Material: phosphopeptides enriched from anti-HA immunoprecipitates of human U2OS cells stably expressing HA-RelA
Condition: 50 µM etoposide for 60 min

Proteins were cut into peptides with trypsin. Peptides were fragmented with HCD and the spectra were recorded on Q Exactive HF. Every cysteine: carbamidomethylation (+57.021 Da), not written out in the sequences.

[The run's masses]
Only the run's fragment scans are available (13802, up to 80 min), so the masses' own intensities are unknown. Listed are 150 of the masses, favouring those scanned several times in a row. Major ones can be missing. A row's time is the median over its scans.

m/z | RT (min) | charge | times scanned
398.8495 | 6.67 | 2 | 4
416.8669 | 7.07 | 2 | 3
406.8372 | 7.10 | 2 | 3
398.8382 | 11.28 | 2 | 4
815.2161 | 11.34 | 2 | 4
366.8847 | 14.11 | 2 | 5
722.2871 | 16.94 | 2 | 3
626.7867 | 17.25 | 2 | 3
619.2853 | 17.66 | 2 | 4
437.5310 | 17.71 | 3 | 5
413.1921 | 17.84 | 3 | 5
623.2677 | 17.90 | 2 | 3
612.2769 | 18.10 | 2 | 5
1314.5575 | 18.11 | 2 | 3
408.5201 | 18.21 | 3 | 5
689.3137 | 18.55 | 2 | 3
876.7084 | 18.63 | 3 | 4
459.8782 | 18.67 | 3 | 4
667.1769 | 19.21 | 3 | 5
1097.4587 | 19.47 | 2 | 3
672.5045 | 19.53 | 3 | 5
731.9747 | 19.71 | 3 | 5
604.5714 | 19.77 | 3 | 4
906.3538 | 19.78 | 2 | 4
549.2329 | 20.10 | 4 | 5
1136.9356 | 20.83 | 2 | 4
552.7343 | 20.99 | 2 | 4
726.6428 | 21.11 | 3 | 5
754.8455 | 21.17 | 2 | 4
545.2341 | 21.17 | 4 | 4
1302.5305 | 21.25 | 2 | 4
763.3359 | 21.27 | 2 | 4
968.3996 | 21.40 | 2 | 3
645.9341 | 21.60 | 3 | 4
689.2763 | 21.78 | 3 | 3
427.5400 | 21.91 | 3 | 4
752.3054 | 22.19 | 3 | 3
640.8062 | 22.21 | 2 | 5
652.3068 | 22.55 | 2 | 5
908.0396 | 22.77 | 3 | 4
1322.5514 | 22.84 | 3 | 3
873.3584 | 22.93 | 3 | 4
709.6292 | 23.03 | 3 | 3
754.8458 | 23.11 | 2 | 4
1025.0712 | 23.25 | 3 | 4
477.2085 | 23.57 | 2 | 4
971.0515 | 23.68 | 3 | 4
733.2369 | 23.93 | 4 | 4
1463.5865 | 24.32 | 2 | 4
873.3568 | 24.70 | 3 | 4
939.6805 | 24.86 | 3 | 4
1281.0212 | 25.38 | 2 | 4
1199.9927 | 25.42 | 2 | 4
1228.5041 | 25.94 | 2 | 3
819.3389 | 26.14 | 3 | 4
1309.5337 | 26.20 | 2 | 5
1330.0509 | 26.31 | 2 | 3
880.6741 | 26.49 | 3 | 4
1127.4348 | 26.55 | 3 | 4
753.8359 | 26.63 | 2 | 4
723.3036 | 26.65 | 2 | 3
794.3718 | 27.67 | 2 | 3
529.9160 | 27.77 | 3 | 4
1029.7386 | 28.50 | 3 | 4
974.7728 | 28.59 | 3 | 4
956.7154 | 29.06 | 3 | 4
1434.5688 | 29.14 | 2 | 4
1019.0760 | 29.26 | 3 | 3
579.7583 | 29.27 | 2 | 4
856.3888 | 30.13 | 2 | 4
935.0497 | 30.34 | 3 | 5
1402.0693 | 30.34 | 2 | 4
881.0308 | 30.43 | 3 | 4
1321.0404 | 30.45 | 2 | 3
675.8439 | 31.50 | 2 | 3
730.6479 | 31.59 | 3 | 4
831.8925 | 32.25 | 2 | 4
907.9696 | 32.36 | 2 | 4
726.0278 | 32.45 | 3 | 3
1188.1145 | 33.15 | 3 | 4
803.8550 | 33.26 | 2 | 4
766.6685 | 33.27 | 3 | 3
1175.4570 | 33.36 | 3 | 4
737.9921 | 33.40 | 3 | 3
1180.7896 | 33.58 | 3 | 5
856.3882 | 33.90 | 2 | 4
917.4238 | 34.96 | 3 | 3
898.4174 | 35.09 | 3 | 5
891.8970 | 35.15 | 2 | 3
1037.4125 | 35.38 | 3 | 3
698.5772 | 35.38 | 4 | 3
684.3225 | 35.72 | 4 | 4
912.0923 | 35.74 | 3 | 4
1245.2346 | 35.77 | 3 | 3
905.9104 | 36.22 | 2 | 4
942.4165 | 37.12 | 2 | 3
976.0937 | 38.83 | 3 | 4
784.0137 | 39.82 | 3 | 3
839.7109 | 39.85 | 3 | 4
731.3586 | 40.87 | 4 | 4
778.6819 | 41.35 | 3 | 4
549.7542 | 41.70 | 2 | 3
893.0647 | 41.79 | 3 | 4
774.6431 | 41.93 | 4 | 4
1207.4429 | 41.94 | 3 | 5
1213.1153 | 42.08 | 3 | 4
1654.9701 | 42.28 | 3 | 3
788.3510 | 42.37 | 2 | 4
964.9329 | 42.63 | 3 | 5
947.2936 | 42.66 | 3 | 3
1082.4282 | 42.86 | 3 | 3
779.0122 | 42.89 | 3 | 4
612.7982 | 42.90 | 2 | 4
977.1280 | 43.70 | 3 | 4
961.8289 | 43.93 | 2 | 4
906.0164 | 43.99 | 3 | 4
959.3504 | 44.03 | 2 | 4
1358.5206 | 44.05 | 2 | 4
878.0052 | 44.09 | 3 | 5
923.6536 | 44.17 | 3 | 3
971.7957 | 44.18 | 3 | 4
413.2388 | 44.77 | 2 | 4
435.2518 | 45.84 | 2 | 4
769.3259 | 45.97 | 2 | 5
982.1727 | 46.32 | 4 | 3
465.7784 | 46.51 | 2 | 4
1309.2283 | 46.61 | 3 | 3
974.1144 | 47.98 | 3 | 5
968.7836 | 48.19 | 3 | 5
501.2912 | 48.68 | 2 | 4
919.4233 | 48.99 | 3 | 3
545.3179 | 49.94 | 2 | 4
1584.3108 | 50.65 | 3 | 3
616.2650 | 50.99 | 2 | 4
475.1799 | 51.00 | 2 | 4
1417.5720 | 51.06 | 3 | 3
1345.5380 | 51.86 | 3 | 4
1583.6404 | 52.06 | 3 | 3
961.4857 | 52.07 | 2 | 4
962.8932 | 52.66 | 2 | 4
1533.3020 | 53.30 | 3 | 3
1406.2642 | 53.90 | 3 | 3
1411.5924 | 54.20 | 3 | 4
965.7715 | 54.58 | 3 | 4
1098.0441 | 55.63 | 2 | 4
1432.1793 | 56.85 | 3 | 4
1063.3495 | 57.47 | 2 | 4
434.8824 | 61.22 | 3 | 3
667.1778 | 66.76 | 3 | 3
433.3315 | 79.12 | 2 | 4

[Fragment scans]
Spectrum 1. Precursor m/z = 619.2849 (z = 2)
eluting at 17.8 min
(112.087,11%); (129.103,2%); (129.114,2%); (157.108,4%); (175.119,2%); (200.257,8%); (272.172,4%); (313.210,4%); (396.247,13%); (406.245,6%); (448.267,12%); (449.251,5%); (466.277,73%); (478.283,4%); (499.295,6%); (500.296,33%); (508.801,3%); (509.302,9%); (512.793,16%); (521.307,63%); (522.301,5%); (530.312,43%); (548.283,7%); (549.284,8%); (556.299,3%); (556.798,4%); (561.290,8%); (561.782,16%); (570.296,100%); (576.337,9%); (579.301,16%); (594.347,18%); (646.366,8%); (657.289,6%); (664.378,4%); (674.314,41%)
Fragment assignments:
112.087	immonium R-NH3
129.114	a1
157.108	y1-H2O
175.119	y1
272.172	y2
313.210	b2
396.247	b3-H3PO4
448.267	y4-H2O
449.251	y4-NH3
466.277	y4
570.296	parent-H3PO4^2+
646.366	y6-H3PO4
674.314	b5-H3PO4
Candidate: RRT[+79.9663]PT[+79.9663]PPPR
Confidence: firm
Protein: Serine/arginine repetitive matrix protein 1 (SRRM1, Q8IYB3)

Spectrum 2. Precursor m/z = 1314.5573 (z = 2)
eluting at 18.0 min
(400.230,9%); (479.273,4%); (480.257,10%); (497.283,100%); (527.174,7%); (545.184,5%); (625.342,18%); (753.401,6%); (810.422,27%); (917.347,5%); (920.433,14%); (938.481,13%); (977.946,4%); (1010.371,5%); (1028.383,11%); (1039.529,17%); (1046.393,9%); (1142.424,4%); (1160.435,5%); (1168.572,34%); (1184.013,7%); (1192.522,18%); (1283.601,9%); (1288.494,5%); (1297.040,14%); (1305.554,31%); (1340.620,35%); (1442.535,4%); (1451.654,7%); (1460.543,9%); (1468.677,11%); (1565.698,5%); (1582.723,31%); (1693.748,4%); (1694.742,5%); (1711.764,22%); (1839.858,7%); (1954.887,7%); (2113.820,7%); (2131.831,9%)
Fragment assignments:
400.230	y3
479.273	y4-H2O
480.257	y4-NH3
497.283	y4
527.174	b5-H2O
545.184	b5
625.342	y5
753.401	y6
810.422	y7
917.347	b8
920.433	y16^2+
938.481	y8
977.946	y17^2+
1028.383	b9-H2O
1039.529	y9
1046.393	b9
1142.424	b10-H2O
1160.435	b10
1168.572	y10
1184.013	y21-NH3^2+
1192.522	y21^2+
1283.601	y11
1288.494	b11
1305.554	parent-H2O^2+
1340.620	y12
1442.535	b13-H2O
1451.654	y13-NH3
1460.543	b13
1468.677	y13
1565.698	y14-NH3
1582.723	y14
1693.748	y15-H2O
1694.742	y15-NH3
1711.764	y15
1839.858	y16
1954.887	y17
2113.820	b19-H2O
2131.831	b19
Candidate: EDGNEEDKENQGDETQGQQPPQR
Confidence: firm
Protein: Y-box-binding protein 1 (YBX1, P67809)

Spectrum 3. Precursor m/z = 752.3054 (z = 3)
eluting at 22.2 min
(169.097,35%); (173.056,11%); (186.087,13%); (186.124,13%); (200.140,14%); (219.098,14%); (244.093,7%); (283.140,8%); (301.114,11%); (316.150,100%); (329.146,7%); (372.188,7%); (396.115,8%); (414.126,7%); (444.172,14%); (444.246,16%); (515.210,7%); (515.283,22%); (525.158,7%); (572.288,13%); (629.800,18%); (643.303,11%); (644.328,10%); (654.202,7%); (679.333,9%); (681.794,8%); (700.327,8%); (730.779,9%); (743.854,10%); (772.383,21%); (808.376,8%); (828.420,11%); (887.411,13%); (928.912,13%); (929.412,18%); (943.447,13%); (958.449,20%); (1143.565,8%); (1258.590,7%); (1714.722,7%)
Fragment assignments:
169.097	internal PA
173.056	internal GD
186.087	b3
186.124	internal GK
200.140	internal KA
219.098	y2
244.093	internal AGD
301.114	b4
316.150	y3
329.146	internal GAEA
372.188	internal DGKA
444.246	y4
515.283	y5
572.288	y12^2+
629.800	y13^2+
644.328	y6
679.333	y14^2+
743.854	y15^2+
772.383	y8
808.376	y16^2+
887.411	y9
928.912	y19-H3PO4^2+
929.412	y19-H3PO4^2+ 13C
958.449	y10
1143.565	y12
1258.590	y13
Candidate: GAGDGS[+79.9663]DEEVDGKADGAEAKPAE
Confidence: firm
Protein: Myosin-9 (MYH9, P35579)

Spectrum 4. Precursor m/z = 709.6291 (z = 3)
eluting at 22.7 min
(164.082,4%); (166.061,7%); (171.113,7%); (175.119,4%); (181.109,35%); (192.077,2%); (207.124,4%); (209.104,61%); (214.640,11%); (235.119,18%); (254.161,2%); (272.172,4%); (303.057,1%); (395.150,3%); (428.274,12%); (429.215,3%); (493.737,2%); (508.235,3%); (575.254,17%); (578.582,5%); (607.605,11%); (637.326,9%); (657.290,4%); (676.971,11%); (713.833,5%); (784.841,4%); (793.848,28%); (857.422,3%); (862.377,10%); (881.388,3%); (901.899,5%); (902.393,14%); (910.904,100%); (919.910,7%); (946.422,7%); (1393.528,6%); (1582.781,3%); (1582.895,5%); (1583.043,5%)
Fragment assignments:
175.119	y1
181.109	a2
207.124	internal PH-CO
209.104	b2
214.640	y3^2+
235.119	internal PH
254.161	y2-H2O
272.172	y2
395.150	internal PHC
428.274	y3
429.215	y7^2+
493.737	y8^2+
508.235	internal PHCL
657.290	y11-H3PO4^2+
676.971	parent-H3PO4^3+
713.833	y12-H3PO4^2+
793.848	y13-H3PO4^2+
857.422	y7
862.377	y14-H3PO4^2+
910.904	y15-H3PO4^2+
946.422	y16-H3PO4^2+
1393.528	y11-H2O
Candidate: HAPHCLS[+79.9663]EEEGEQDRPR
Confidence: firm
Protein: DnaJ homolog subfamily B member 6 (DNAJB6, O75190)

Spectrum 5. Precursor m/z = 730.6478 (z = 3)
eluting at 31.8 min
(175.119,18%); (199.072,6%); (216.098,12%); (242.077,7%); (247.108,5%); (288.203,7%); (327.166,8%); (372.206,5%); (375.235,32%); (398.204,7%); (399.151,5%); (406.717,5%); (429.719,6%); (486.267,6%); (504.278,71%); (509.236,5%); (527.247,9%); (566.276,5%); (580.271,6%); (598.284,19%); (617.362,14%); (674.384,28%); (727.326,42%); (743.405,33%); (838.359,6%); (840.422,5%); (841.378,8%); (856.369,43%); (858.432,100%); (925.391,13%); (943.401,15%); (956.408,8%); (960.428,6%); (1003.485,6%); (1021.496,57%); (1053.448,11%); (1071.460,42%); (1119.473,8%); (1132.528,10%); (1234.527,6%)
Fragment assignments:
175.119	y1
216.098	internal SQ
288.203	y2
372.206	y7-H3PO4^2+
375.235	y3
398.204	b4
399.151	internal GPDE
429.719	y8-H3PO4^2+
486.267	y4-H2O
504.278	y4
509.236	b5-H2O
527.247	b5
580.271	b6-H2O
598.284	b6
617.362	y5
674.384	y6
727.326	b7
743.405	y7-H3PO4
838.359	b8-H2O
841.378	y7
856.369	b8
858.432	y8-H3PO4
925.391	b9-H2O
943.401	b9
956.408	y8
1021.496	y9-H3PO4
1053.448	b10-H2O
1071.460	b10
1119.473	y9
1234.527	b11
Candidate: KGPDEAEESQYDS[+79.9663]GIESLR
Confidence: firm
Protein: NF-kappa-B inhibitor epsilon (NFKBIE, O00221)

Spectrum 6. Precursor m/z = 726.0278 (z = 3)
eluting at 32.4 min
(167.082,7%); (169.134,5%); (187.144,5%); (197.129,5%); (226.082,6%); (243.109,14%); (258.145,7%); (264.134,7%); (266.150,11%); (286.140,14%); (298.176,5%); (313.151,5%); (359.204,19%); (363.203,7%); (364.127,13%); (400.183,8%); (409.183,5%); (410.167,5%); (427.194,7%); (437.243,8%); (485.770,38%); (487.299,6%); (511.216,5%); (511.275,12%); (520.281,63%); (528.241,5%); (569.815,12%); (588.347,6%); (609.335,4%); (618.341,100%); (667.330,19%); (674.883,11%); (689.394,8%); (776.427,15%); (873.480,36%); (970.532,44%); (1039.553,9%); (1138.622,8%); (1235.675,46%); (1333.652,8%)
Fragment assignments:
169.134	internal PV-CO
197.129	internal PV
243.109	internal NQ
258.145	a3
286.140	b3
359.204	y3
364.127	internal PVS[+79.9663]
400.183	b4
437.243	y8^2+
485.770	y9^2+
487.299	y4
511.216	b5-NH3
520.281	y10-H3PO4^2+
528.241	b5
569.815	y11-H3PO4^2+
588.347	y5
618.341	y12-H3PO4^2+
667.330	y12^2+
674.883	y13-H3PO4^2+
689.394	y6
776.427	y7
873.480	y8
970.532	y9
1138.622	y11-H3PO4
1235.675	y12-H3PO4
1333.652	y12
Candidate: DGLNQTTIPVS[+79.9663]PPSTTKPSR
Confidence: firm
Protein: La-related protein 4 (LARP4, Q71RC2)

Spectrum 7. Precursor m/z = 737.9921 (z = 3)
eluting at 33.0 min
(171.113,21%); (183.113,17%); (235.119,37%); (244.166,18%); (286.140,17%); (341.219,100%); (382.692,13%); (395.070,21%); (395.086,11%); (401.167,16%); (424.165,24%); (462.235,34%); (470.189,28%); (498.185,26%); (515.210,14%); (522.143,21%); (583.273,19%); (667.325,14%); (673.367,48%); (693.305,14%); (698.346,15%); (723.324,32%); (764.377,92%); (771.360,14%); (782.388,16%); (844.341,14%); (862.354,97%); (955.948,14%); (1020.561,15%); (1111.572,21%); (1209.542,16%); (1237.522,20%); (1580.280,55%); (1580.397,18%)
Fragment assignments:
171.113	b2
235.119	internal PH
244.166	y2
286.140	b3
341.219	y3
382.692	y7-H3PO4^2+
401.167	b4
498.185	b5-NH3
515.210	b5
522.143	internal PPCS[+79.9663]
667.325	y6-H3PO4
764.377	y7-H3PO4
844.341	y7-H2O
862.354	y7
1111.572	y10-H3PO4
1209.542	y10
1237.522	b11
Candidate: LGDDNLCNTPHLPPCS[+79.9663]PPK
Confidence: firm
Protein: Cell division control protein 6 homolog (CDC6, Q99741)

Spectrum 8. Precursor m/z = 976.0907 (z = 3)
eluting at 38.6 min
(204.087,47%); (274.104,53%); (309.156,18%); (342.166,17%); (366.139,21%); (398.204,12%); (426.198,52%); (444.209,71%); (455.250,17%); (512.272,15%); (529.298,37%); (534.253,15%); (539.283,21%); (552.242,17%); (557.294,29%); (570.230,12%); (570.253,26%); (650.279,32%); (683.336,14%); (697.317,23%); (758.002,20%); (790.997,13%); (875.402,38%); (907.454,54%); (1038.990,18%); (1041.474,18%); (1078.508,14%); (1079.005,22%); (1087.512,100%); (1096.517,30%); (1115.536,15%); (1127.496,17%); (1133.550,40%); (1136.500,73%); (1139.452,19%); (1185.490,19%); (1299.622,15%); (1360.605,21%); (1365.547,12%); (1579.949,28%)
Fragment assignments:
274.104	b3
309.156	internal PPN
426.198	b5-H2O
444.209	b5
529.298	a6
534.253	y5
539.283	b6-H2O
557.294	b6
650.279	internal PPNPED
697.317	y6
907.454	y8
1115.536	y10-H2O
1133.550	y10
1136.500	y20-H3PO4^2+
1185.490	y20^2+
1299.622	y12-H3PO4
Candidate: TGDLGIPPNPEDRS[+79.9663]PS[+79.9663]PEPIYNSEGK
Confidence: good
Protein: Splicing factor 1 (SF1, Q15637)

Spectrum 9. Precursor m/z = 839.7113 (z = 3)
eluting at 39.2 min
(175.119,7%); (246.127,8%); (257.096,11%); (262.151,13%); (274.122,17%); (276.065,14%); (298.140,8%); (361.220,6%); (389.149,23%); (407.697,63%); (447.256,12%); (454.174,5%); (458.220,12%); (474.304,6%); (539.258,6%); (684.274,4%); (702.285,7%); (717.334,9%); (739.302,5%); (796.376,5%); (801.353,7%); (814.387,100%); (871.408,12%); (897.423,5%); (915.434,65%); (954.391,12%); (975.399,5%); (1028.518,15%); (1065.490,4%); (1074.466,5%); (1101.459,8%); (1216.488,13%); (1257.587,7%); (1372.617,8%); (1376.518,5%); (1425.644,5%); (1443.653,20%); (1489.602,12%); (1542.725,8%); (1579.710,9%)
Fragment assignments:
175.119	y1
246.127	a2
262.151	y2
274.122	b2
276.065	internal CD
361.220	y3
389.149	b3
407.697	y6^2+
454.174	internal PY[+79.9663]L
458.220	y7^2+
474.304	y4
717.334	y5
796.376	y6-H2O
814.387	y6
897.423	y7-H2O
915.434	y7
975.399	b9
1028.518	y8
1074.466	b10
1257.587	y10
1372.617	y11
1425.644	y12-H2O
1443.653	y12
1489.602	b14
1542.725	y13
Candidate: LCDFGSASHVADNDITPY[+79.9663]LVSR
Confidence: firm
Protein: Serine/threonine-protein kinase PRP4 homolog (PRP4K, Q13523)

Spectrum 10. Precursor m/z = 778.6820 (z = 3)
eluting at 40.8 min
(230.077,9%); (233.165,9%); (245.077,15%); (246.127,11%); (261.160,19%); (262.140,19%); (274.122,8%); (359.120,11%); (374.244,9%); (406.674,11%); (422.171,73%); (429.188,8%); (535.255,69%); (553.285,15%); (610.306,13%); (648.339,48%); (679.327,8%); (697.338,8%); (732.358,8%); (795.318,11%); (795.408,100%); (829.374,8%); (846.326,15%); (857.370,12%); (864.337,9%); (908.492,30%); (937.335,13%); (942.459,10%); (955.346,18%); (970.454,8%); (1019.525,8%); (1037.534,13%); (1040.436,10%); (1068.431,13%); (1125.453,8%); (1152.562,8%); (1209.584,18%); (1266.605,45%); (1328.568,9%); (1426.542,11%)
Fragment assignments:
230.077	internal GGD
233.165	internal IF-CO
245.077	internal DE
246.127	internal CL-CO
261.160	internal IF
262.140	y2
274.122	internal CL
359.120	internal GGDE
374.244	internal IFL
422.171	y3
429.188	b8-H3PO4^2+
535.255	y4
553.285	b5-H3PO4
610.306	b6-H3PO4
648.339	y5
697.338	b7-H3PO4
795.318	b7
795.408	y6
857.370	b8-H3PO4
908.492	y7
937.335	b8-H2O
955.346	b8
970.454	b9-H3PO4
1019.525	y8-H2O
1037.534	y8
1040.436	a9
1068.431	b9
1125.453	b10
1152.562	y9
1209.584	y10
1266.605	y11
1328.568	b13-H3PO4
1426.542	b13
Candidate: VNRNS[+79.9663]GSCLGGDEIFLLCDK
Confidence: firm
Protein: Transcription factor p65 (RELA, Q04206)

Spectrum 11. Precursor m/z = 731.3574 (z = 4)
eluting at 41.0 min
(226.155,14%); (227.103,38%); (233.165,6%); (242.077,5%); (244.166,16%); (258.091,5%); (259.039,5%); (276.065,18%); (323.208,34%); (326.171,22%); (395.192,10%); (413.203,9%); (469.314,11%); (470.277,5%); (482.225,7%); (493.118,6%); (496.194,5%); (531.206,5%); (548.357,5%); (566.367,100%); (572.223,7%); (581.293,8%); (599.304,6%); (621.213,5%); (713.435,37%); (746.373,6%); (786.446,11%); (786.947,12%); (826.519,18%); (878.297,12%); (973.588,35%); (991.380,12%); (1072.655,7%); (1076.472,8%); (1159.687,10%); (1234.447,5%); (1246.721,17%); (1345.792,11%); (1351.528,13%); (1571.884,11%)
Fragment assignments:
226.155	y2-H2O
227.103	internal PE
244.166	y2
258.091	internal PC
276.065	b2
323.208	internal PPK
326.171	internal VPE
413.203	internal PEVS
469.314	y4
470.277	internal FPPK
493.118	b4
496.194	b8^2+
531.206	internal PCIC
566.367	y5
599.304	internal PEVSSV
621.213	b5
713.435	y6
786.446	y14^2+
786.947	y14^2+ 13C
826.519	y7
878.297	b7
973.588	y8
991.380	b8
1072.655	y9
1159.687	y10
1234.447	b10-H2O
1246.721	y11
1345.792	y12
1351.528	b11
1571.884	y14
Candidate: DCGCKPCICTVPEVSSVFIFPPKPK
Confidence: firm

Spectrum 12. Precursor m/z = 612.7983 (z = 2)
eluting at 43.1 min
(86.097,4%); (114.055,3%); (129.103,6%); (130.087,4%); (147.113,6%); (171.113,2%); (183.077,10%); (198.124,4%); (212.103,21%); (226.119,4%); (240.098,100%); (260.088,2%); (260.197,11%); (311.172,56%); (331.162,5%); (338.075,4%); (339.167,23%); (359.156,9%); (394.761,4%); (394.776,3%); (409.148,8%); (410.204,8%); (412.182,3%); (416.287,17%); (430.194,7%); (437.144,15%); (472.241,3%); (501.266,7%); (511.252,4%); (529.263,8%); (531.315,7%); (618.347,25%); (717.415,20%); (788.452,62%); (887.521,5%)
Fragment assignments:
86.097	immonium L/I
114.055	b1
129.103	y1-H2O
130.087	y1-NH3
147.113	y1
171.113	internal VA
183.077	b2-H3PO4
240.098	b3-H3PO4
260.088	internal SDG
260.197	y2
338.075	b3
339.167	b4-H3PO4
359.156	internal VSDG
409.148	a4
410.204	b5-H3PO4
416.287	y4
437.144	b4
531.315	y5
618.347	y6
717.415	y7
788.452	y8
887.521	y9
Candidate: [+42.0106]-AS[+79.9663]GVAVSDGVIK
Confidence: firm
Protein: Cofilin-1 (CFL1, P23528)

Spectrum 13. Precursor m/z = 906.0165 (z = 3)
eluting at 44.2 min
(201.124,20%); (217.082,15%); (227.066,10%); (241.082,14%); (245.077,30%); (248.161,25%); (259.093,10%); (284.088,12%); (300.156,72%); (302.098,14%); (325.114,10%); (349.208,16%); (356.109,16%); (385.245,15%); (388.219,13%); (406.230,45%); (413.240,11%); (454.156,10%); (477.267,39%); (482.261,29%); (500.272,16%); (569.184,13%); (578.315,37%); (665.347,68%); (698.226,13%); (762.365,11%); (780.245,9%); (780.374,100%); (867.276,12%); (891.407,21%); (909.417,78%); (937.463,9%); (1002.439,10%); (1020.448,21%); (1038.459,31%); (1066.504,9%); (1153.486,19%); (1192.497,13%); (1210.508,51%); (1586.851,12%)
Fragment assignments:
201.124	internal IS
217.082	internal ED-CO
227.066	internal ED-H2O
241.082	internal EE-H2O
245.077	internal ED
248.161	y2
259.093	internal EE
284.088	internal DEG-H2O
300.156	b3
302.098	internal DEG
349.208	y3
385.245	a4
388.219	y4-H2O
406.230	y4
413.240	b4
477.267	y5
482.261	b5-H2O
500.272	b5
578.315	y6
665.347	y7
762.365	y8-H2O
780.374	y8
891.407	y9-H2O
909.417	y9
1020.448	y10-H2O
1038.459	y10
1153.486	y11
1192.497	y12-H2O
1210.508	y12
Candidate: ALDISLS[+79.9663]S[+79.9663]GEEDEGDEEDSTAGTTK
Confidence: good
Protein: pre-rRNA 2'-O-ribose RNA methyltransferase FTSJ3 (FTSJ3, Q8IY81)

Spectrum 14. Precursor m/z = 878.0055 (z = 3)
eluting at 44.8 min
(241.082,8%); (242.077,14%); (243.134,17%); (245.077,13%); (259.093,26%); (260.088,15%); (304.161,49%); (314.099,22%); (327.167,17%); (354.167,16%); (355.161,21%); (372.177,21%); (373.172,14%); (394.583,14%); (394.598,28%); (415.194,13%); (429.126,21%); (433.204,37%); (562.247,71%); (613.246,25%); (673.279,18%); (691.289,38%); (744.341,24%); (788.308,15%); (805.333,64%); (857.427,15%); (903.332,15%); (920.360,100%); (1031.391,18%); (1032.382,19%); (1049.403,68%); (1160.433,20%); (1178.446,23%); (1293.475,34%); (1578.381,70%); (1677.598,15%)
Fragment assignments:
241.082	internal EE-H2O
242.077	b3-H2O
243.134	internal IE
245.077	internal ED
259.093	internal EE
260.088	b3
304.161	y2
354.167	internal IEE-H2O
355.161	b4-H2O
372.177	internal IEE
373.172	b4
415.194	y3-H2O
433.204	y3
562.247	y4
613.246	b6-H2O
673.279	y5-H2O
691.289	y5
744.341	b7
788.308	y6-NH3
805.333	y6
857.427	b8
903.332	y7-NH3
920.360	y7
1031.391	y8-H2O
1032.382	y8-NH3
1049.403	y8
1160.433	y9-H2O
1178.446	y9
1293.475	y10
1677.598	y14-H3PO4
Candidate: GDSIEEILADS[+79.9663]EDEEDNEEEER
Confidence: firm
Protein: RRP12-like protein (RRP12, Q5JTH9)

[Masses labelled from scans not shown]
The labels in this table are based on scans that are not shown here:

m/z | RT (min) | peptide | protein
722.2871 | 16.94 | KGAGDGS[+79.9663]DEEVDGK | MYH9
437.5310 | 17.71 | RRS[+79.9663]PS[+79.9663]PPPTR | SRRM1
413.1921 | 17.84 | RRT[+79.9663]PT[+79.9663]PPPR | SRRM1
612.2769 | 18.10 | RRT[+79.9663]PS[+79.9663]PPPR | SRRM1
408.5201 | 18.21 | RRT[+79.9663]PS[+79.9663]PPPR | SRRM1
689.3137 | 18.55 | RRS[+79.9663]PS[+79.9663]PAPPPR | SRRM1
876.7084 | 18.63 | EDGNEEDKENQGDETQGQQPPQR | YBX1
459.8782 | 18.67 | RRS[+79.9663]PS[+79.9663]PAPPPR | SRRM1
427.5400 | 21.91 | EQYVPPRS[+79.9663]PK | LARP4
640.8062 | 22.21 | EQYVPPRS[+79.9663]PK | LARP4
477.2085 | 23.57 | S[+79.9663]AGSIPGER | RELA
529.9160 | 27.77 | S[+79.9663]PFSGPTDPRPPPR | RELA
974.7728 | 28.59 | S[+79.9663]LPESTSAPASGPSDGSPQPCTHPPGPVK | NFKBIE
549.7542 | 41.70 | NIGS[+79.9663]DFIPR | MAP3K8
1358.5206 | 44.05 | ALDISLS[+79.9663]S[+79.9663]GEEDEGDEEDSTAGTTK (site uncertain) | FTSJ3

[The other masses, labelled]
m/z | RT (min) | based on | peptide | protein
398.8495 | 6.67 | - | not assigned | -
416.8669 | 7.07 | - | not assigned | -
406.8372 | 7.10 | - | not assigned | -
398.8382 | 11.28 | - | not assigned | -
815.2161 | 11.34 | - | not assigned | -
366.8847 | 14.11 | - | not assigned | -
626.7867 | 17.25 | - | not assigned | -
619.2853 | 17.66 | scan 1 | RRT[+79.9663]PT[+79.9663]PPPR | SRRM1
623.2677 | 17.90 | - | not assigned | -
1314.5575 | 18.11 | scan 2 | EDGNEEDKENQGDETQGQQPPQR | YBX1
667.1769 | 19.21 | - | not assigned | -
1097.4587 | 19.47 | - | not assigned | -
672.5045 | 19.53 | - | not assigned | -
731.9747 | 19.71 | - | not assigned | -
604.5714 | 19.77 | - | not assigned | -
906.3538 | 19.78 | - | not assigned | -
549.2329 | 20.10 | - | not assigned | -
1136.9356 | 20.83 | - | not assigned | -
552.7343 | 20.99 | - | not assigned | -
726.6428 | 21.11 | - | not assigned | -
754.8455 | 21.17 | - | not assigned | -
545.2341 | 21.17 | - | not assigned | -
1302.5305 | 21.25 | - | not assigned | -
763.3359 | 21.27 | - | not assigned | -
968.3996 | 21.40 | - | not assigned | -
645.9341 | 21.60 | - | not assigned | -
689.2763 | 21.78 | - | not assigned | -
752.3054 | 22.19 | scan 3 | GAGDGS[+79.9663]DEEVDGKADGAEAKPAE | MYH9
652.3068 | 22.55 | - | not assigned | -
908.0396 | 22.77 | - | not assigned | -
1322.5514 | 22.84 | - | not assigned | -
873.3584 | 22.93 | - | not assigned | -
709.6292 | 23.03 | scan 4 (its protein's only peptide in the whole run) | HAPHCLS[+79.9663]EEEGEQDRPR | DNAJB6 (rests on one peptide)
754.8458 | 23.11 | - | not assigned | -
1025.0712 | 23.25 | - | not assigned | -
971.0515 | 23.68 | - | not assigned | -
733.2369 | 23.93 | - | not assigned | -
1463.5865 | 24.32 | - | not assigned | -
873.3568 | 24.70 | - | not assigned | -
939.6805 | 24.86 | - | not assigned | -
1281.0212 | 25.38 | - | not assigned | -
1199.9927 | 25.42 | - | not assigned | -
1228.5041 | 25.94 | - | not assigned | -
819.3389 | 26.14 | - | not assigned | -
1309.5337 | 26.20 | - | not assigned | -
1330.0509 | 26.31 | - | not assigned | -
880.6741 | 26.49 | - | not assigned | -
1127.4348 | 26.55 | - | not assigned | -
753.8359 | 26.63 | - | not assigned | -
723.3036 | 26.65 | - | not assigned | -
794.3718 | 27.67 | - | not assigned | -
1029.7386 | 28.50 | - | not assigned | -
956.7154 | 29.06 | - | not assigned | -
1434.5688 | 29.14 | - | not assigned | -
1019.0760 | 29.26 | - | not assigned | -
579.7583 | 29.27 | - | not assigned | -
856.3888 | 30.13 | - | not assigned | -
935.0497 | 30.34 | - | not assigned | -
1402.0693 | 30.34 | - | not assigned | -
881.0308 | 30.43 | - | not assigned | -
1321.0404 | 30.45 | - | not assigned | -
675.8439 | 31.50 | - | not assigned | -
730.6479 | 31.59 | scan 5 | KGPDEAEESQYDS[+79.9663]GIESLR | NFKBIE
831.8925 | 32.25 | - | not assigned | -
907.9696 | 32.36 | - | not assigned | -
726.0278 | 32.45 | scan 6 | DGLNQTTIPVS[+79.9663]PPSTTKPSR | LARP4
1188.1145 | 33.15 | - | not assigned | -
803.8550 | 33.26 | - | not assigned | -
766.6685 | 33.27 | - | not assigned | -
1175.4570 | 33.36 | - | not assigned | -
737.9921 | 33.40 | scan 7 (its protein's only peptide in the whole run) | LGDDNLCNTPHLPPCS[+79.9663]PPK | CDC6 (rests on one peptide)
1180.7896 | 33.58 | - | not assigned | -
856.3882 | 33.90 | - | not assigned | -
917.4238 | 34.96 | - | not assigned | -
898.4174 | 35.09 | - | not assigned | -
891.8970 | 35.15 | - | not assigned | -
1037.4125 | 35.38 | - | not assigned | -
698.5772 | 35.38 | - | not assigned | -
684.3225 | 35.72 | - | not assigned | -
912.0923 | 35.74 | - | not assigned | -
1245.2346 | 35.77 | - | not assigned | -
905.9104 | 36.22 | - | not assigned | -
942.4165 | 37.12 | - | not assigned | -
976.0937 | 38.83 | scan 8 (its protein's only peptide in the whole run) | TGDLGIPPNPEDRS[+79.9663]PS[+79.9663]PEPIYNSEGK | SF1 (rests on one peptide)
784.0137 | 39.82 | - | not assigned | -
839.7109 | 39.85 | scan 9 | LCDFGSASHVADNDITPY[+79.9663]LVSR | PRP4K
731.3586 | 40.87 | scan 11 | DCGCKPCICTVPEVSSVFIFPPKPK | -
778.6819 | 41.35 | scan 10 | VNRNS[+79.9663]GSCLGGDEIFLLCDK | RELA
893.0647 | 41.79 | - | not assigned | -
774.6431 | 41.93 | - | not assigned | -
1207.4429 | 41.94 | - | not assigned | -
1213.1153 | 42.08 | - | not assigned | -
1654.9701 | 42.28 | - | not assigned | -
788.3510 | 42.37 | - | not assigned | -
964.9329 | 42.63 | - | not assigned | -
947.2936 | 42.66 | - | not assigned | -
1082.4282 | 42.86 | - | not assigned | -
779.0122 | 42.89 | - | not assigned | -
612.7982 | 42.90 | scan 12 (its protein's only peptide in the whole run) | [+42.0106]-AS[+79.9663]GVAVSDGVIK | CFL1 (rests on one peptide)
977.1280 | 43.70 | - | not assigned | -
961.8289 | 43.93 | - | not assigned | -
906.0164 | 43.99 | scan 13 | ALDISLS[+79.9663]S[+79.9663]GEEDEGDEEDSTAGTTK | FTSJ3
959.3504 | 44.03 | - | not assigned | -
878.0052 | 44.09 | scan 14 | GDSIEEILADS[+79.9663]EDEEDNEEEER | RRP12
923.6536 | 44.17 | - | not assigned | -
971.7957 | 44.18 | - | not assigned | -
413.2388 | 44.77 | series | likely an ethoxylated polymer, in a series 44.026 Da apart in neutral mass | -
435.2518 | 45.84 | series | likely an ethoxylated polymer, in a series 44.026 Da apart in neutral mass | -
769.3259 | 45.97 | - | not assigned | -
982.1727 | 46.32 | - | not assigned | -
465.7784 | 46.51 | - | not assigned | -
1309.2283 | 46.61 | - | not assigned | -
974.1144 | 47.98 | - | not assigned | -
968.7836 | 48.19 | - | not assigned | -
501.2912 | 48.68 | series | likely an ethoxylated polymer, in a series 44.026 Da apart in neutral mass | -
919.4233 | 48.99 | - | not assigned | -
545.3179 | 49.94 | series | likely an ethoxylated polymer, in a series 44.026 Da apart in neutral mass | -
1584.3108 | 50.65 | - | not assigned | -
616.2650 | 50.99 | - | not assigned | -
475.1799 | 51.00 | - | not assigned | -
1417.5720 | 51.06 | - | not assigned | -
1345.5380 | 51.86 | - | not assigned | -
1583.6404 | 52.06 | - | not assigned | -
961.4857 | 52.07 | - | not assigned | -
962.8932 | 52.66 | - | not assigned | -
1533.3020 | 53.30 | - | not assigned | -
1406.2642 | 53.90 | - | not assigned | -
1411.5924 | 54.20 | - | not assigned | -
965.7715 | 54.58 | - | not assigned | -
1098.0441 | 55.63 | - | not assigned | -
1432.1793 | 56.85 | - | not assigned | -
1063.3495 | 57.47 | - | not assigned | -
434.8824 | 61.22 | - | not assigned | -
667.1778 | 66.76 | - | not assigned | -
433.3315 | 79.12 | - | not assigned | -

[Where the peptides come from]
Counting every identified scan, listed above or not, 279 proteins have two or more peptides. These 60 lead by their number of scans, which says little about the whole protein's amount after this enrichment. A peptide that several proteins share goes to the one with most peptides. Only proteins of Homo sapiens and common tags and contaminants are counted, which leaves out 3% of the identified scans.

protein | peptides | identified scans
Serine/arginine repetitive matrix protein 1 (SRRM1, Q8IYB3) | 24 | 80
Transcription factor p65 (RELA, Q04206) | 20 | 51
Nuclear factor NF-kappa-B p100 subunit (NFKB2, Q00653) | 19 | 42
Treacle protein (TCOF1, Q13428) | 23 | 39
Nuclear factor NF-kappa-B p105 subunit (NFKB1, P19838) | 7 | 34
Breast cancer anti-estrogen resistance protein 3 (BCAR3, O75815) | 12 | 29
NF-kappa-B inhibitor epsilon (NFKBIE, O00221) | 8 | 27
pre-rRNA 2'-O-ribose RNA methyltransferase FTSJ3 (FTSJ3, Q8IY81) | 8 | 25
Probable ATP-dependent RNA helicase DDX41 (DDX41, Q9UJV9) | 8 | 24
Y-box-binding protein 1 (YBX1, P67809) | 7 | 23
NF-kappa-B inhibitor beta (NFKBIB, Q15653) | 11 | 19
ATP-binding cassette sub-family F member 1 (ABCF1, Q8NE71) | 7 | 19
RNA cytosine C(5)-methyltransferase NSUN2 (NSUN2, Q08J23) | 5 | 19
La-related protein 4 (LARP4, Q71RC2) | 5 | 19
NF-kappa-B inhibitor alpha (NFKBIA, P25963) | 2 | 19
Breast cancer anti-estrogen resistance protein 1 (BCAR1, P56945) | 9 | 16
Zinc finger protein 281 (ZNF281, Q9Y2X9) | 8 | 15
RRP12-like protein (RRP12, Q5JTH9) | 3 | 15
MAP7 domain-containing protein 1 (MAP7D1, Q3KQU3) | 13 | 14
Plectin (PLEC, Q15149) | 10 | 14
Nuclear mitotic apparatus protein 1 (NUMA1, Q14980) | 6 | 13
Rho GTPase-activating protein 23 (ARHGAP23, Q9P227) | 10 | 12
NHS-like protein 3 (NHSL3, Q9P206) | 9 | 12
BRCA1-A complex subunit RAP80 (UIMC1, Q96RL1) | 8 | 12
Rho guanine nucleotide exchange factor 40 (ARHGEF40, Q8TER5) | 7 | 12
StAR-related lipid transfer protein 13 (STARD13, Q9Y3M8) | 7 | 12
Oxysterol-binding protein-related protein 3 (OSBPL3, Q9H4L5) | 6 | 12
Melanoma-associated antigen D2 (MAGED2, Q9UNF1) | 5 | 12
Dolichyl-diphosphooligosaccharide--protein glycosyltransferase subunit STT3B (STT3B, Q8TCJ2) | 5 | 12
PHD and RING finger domain-containing protein 1 (PHRF1, Q9P1Y6) | 9 | 11
Something about silencing protein 10 (UTP3, Q9NQZ2) | 4 | 11
Myosin-9 (MYH9, P35579) | 3 | 11
Neuroblast differentiation-associated protein AHNAK (AHNAK, Q09666) | 8 | 10
Unconventional myosin-IXb (MYO9B, Q13459) | 8 | 10
Bcl-2-associated transcription factor 1 (BCLAF1, Q9NYF8) | 8 | 10
E3 ubiquitin-protein ligase RBBP6 (RBBP6, Q7Z6E9) | 8 | 10
EZH inhibitory protein (EZHIP, Q86X51) | 7 | 10
Alpha-S1-casein (CSN1S1, P02662, Bos taurus), a common contaminant | 4 | 10
Protein SON (SON, P18583) | 6 | 9
Death domain-associated protein 6 (DAXX, Q9UER7) | 5 | 9
U3 small nucleolar RNA-associated protein 14 homolog A (UTP14A, Q9BVJ6) | 7 | 8
TNFAIP3-interacting protein 2 (TNIP2, Q8NFZ5) | 6 | 8
RAF proto-oncogene serine/threonine-protein kinase (RAF1, P04049) | 6 | 8
Kinesin-like protein KIF18B (KIF18B, Q86Y91) | 4 | 8
Maternal embryonic leucine zipper kinase (MELK, Q14680) | 4 | 8
RNA-binding protein 39 (RBM39, Q14498) | 4 | 8
Histone H1.4 (H1-4, P10412) | 3 | 8
Protein ELYS (AHCTF1, Q8WYP5) | 6 | 7
Thyroid hormone receptor-associated protein 3 (THRAP3, Q9Y2W1) | 6 | 7
Disks large homolog 5 (DLG5, Q8TDM6) | 6 | 7
Ras GTPase-activating protein nGAP (RASAL2, Q9UJF2) | 5 | 7
Nucleolar MIF4G domain-containing protein 1 (NOM1, Q5C9Z4) | 4 | 7
Plakophilin-2 (PKP2, Q99959) | 4 | 7
Coiled-coil domain-containing protein 86 (CCDC86, Q9H6F5) | 4 | 7
Heat shock protein HSP 90-beta (HSP90AB1, P08238) | 4 | 7
7SK snRNA methylphosphate capping enzyme (MEPCE, Q7L2J0) | 4 | 7
Band 4.1-like protein 5 (EPB41L5, Q9HCM4) | 3 | 7
E3 ubiquitin-protein ligase ZFP91 (ZFP91, Q96JP5) | 3 | 7
Ubiquitin carboxyl-terminal hydrolase 16 (USP16, Q9Y5T5) | 3 | 7
PHD finger protein 6 (PHF6, Q8IWS0) | 3 | 7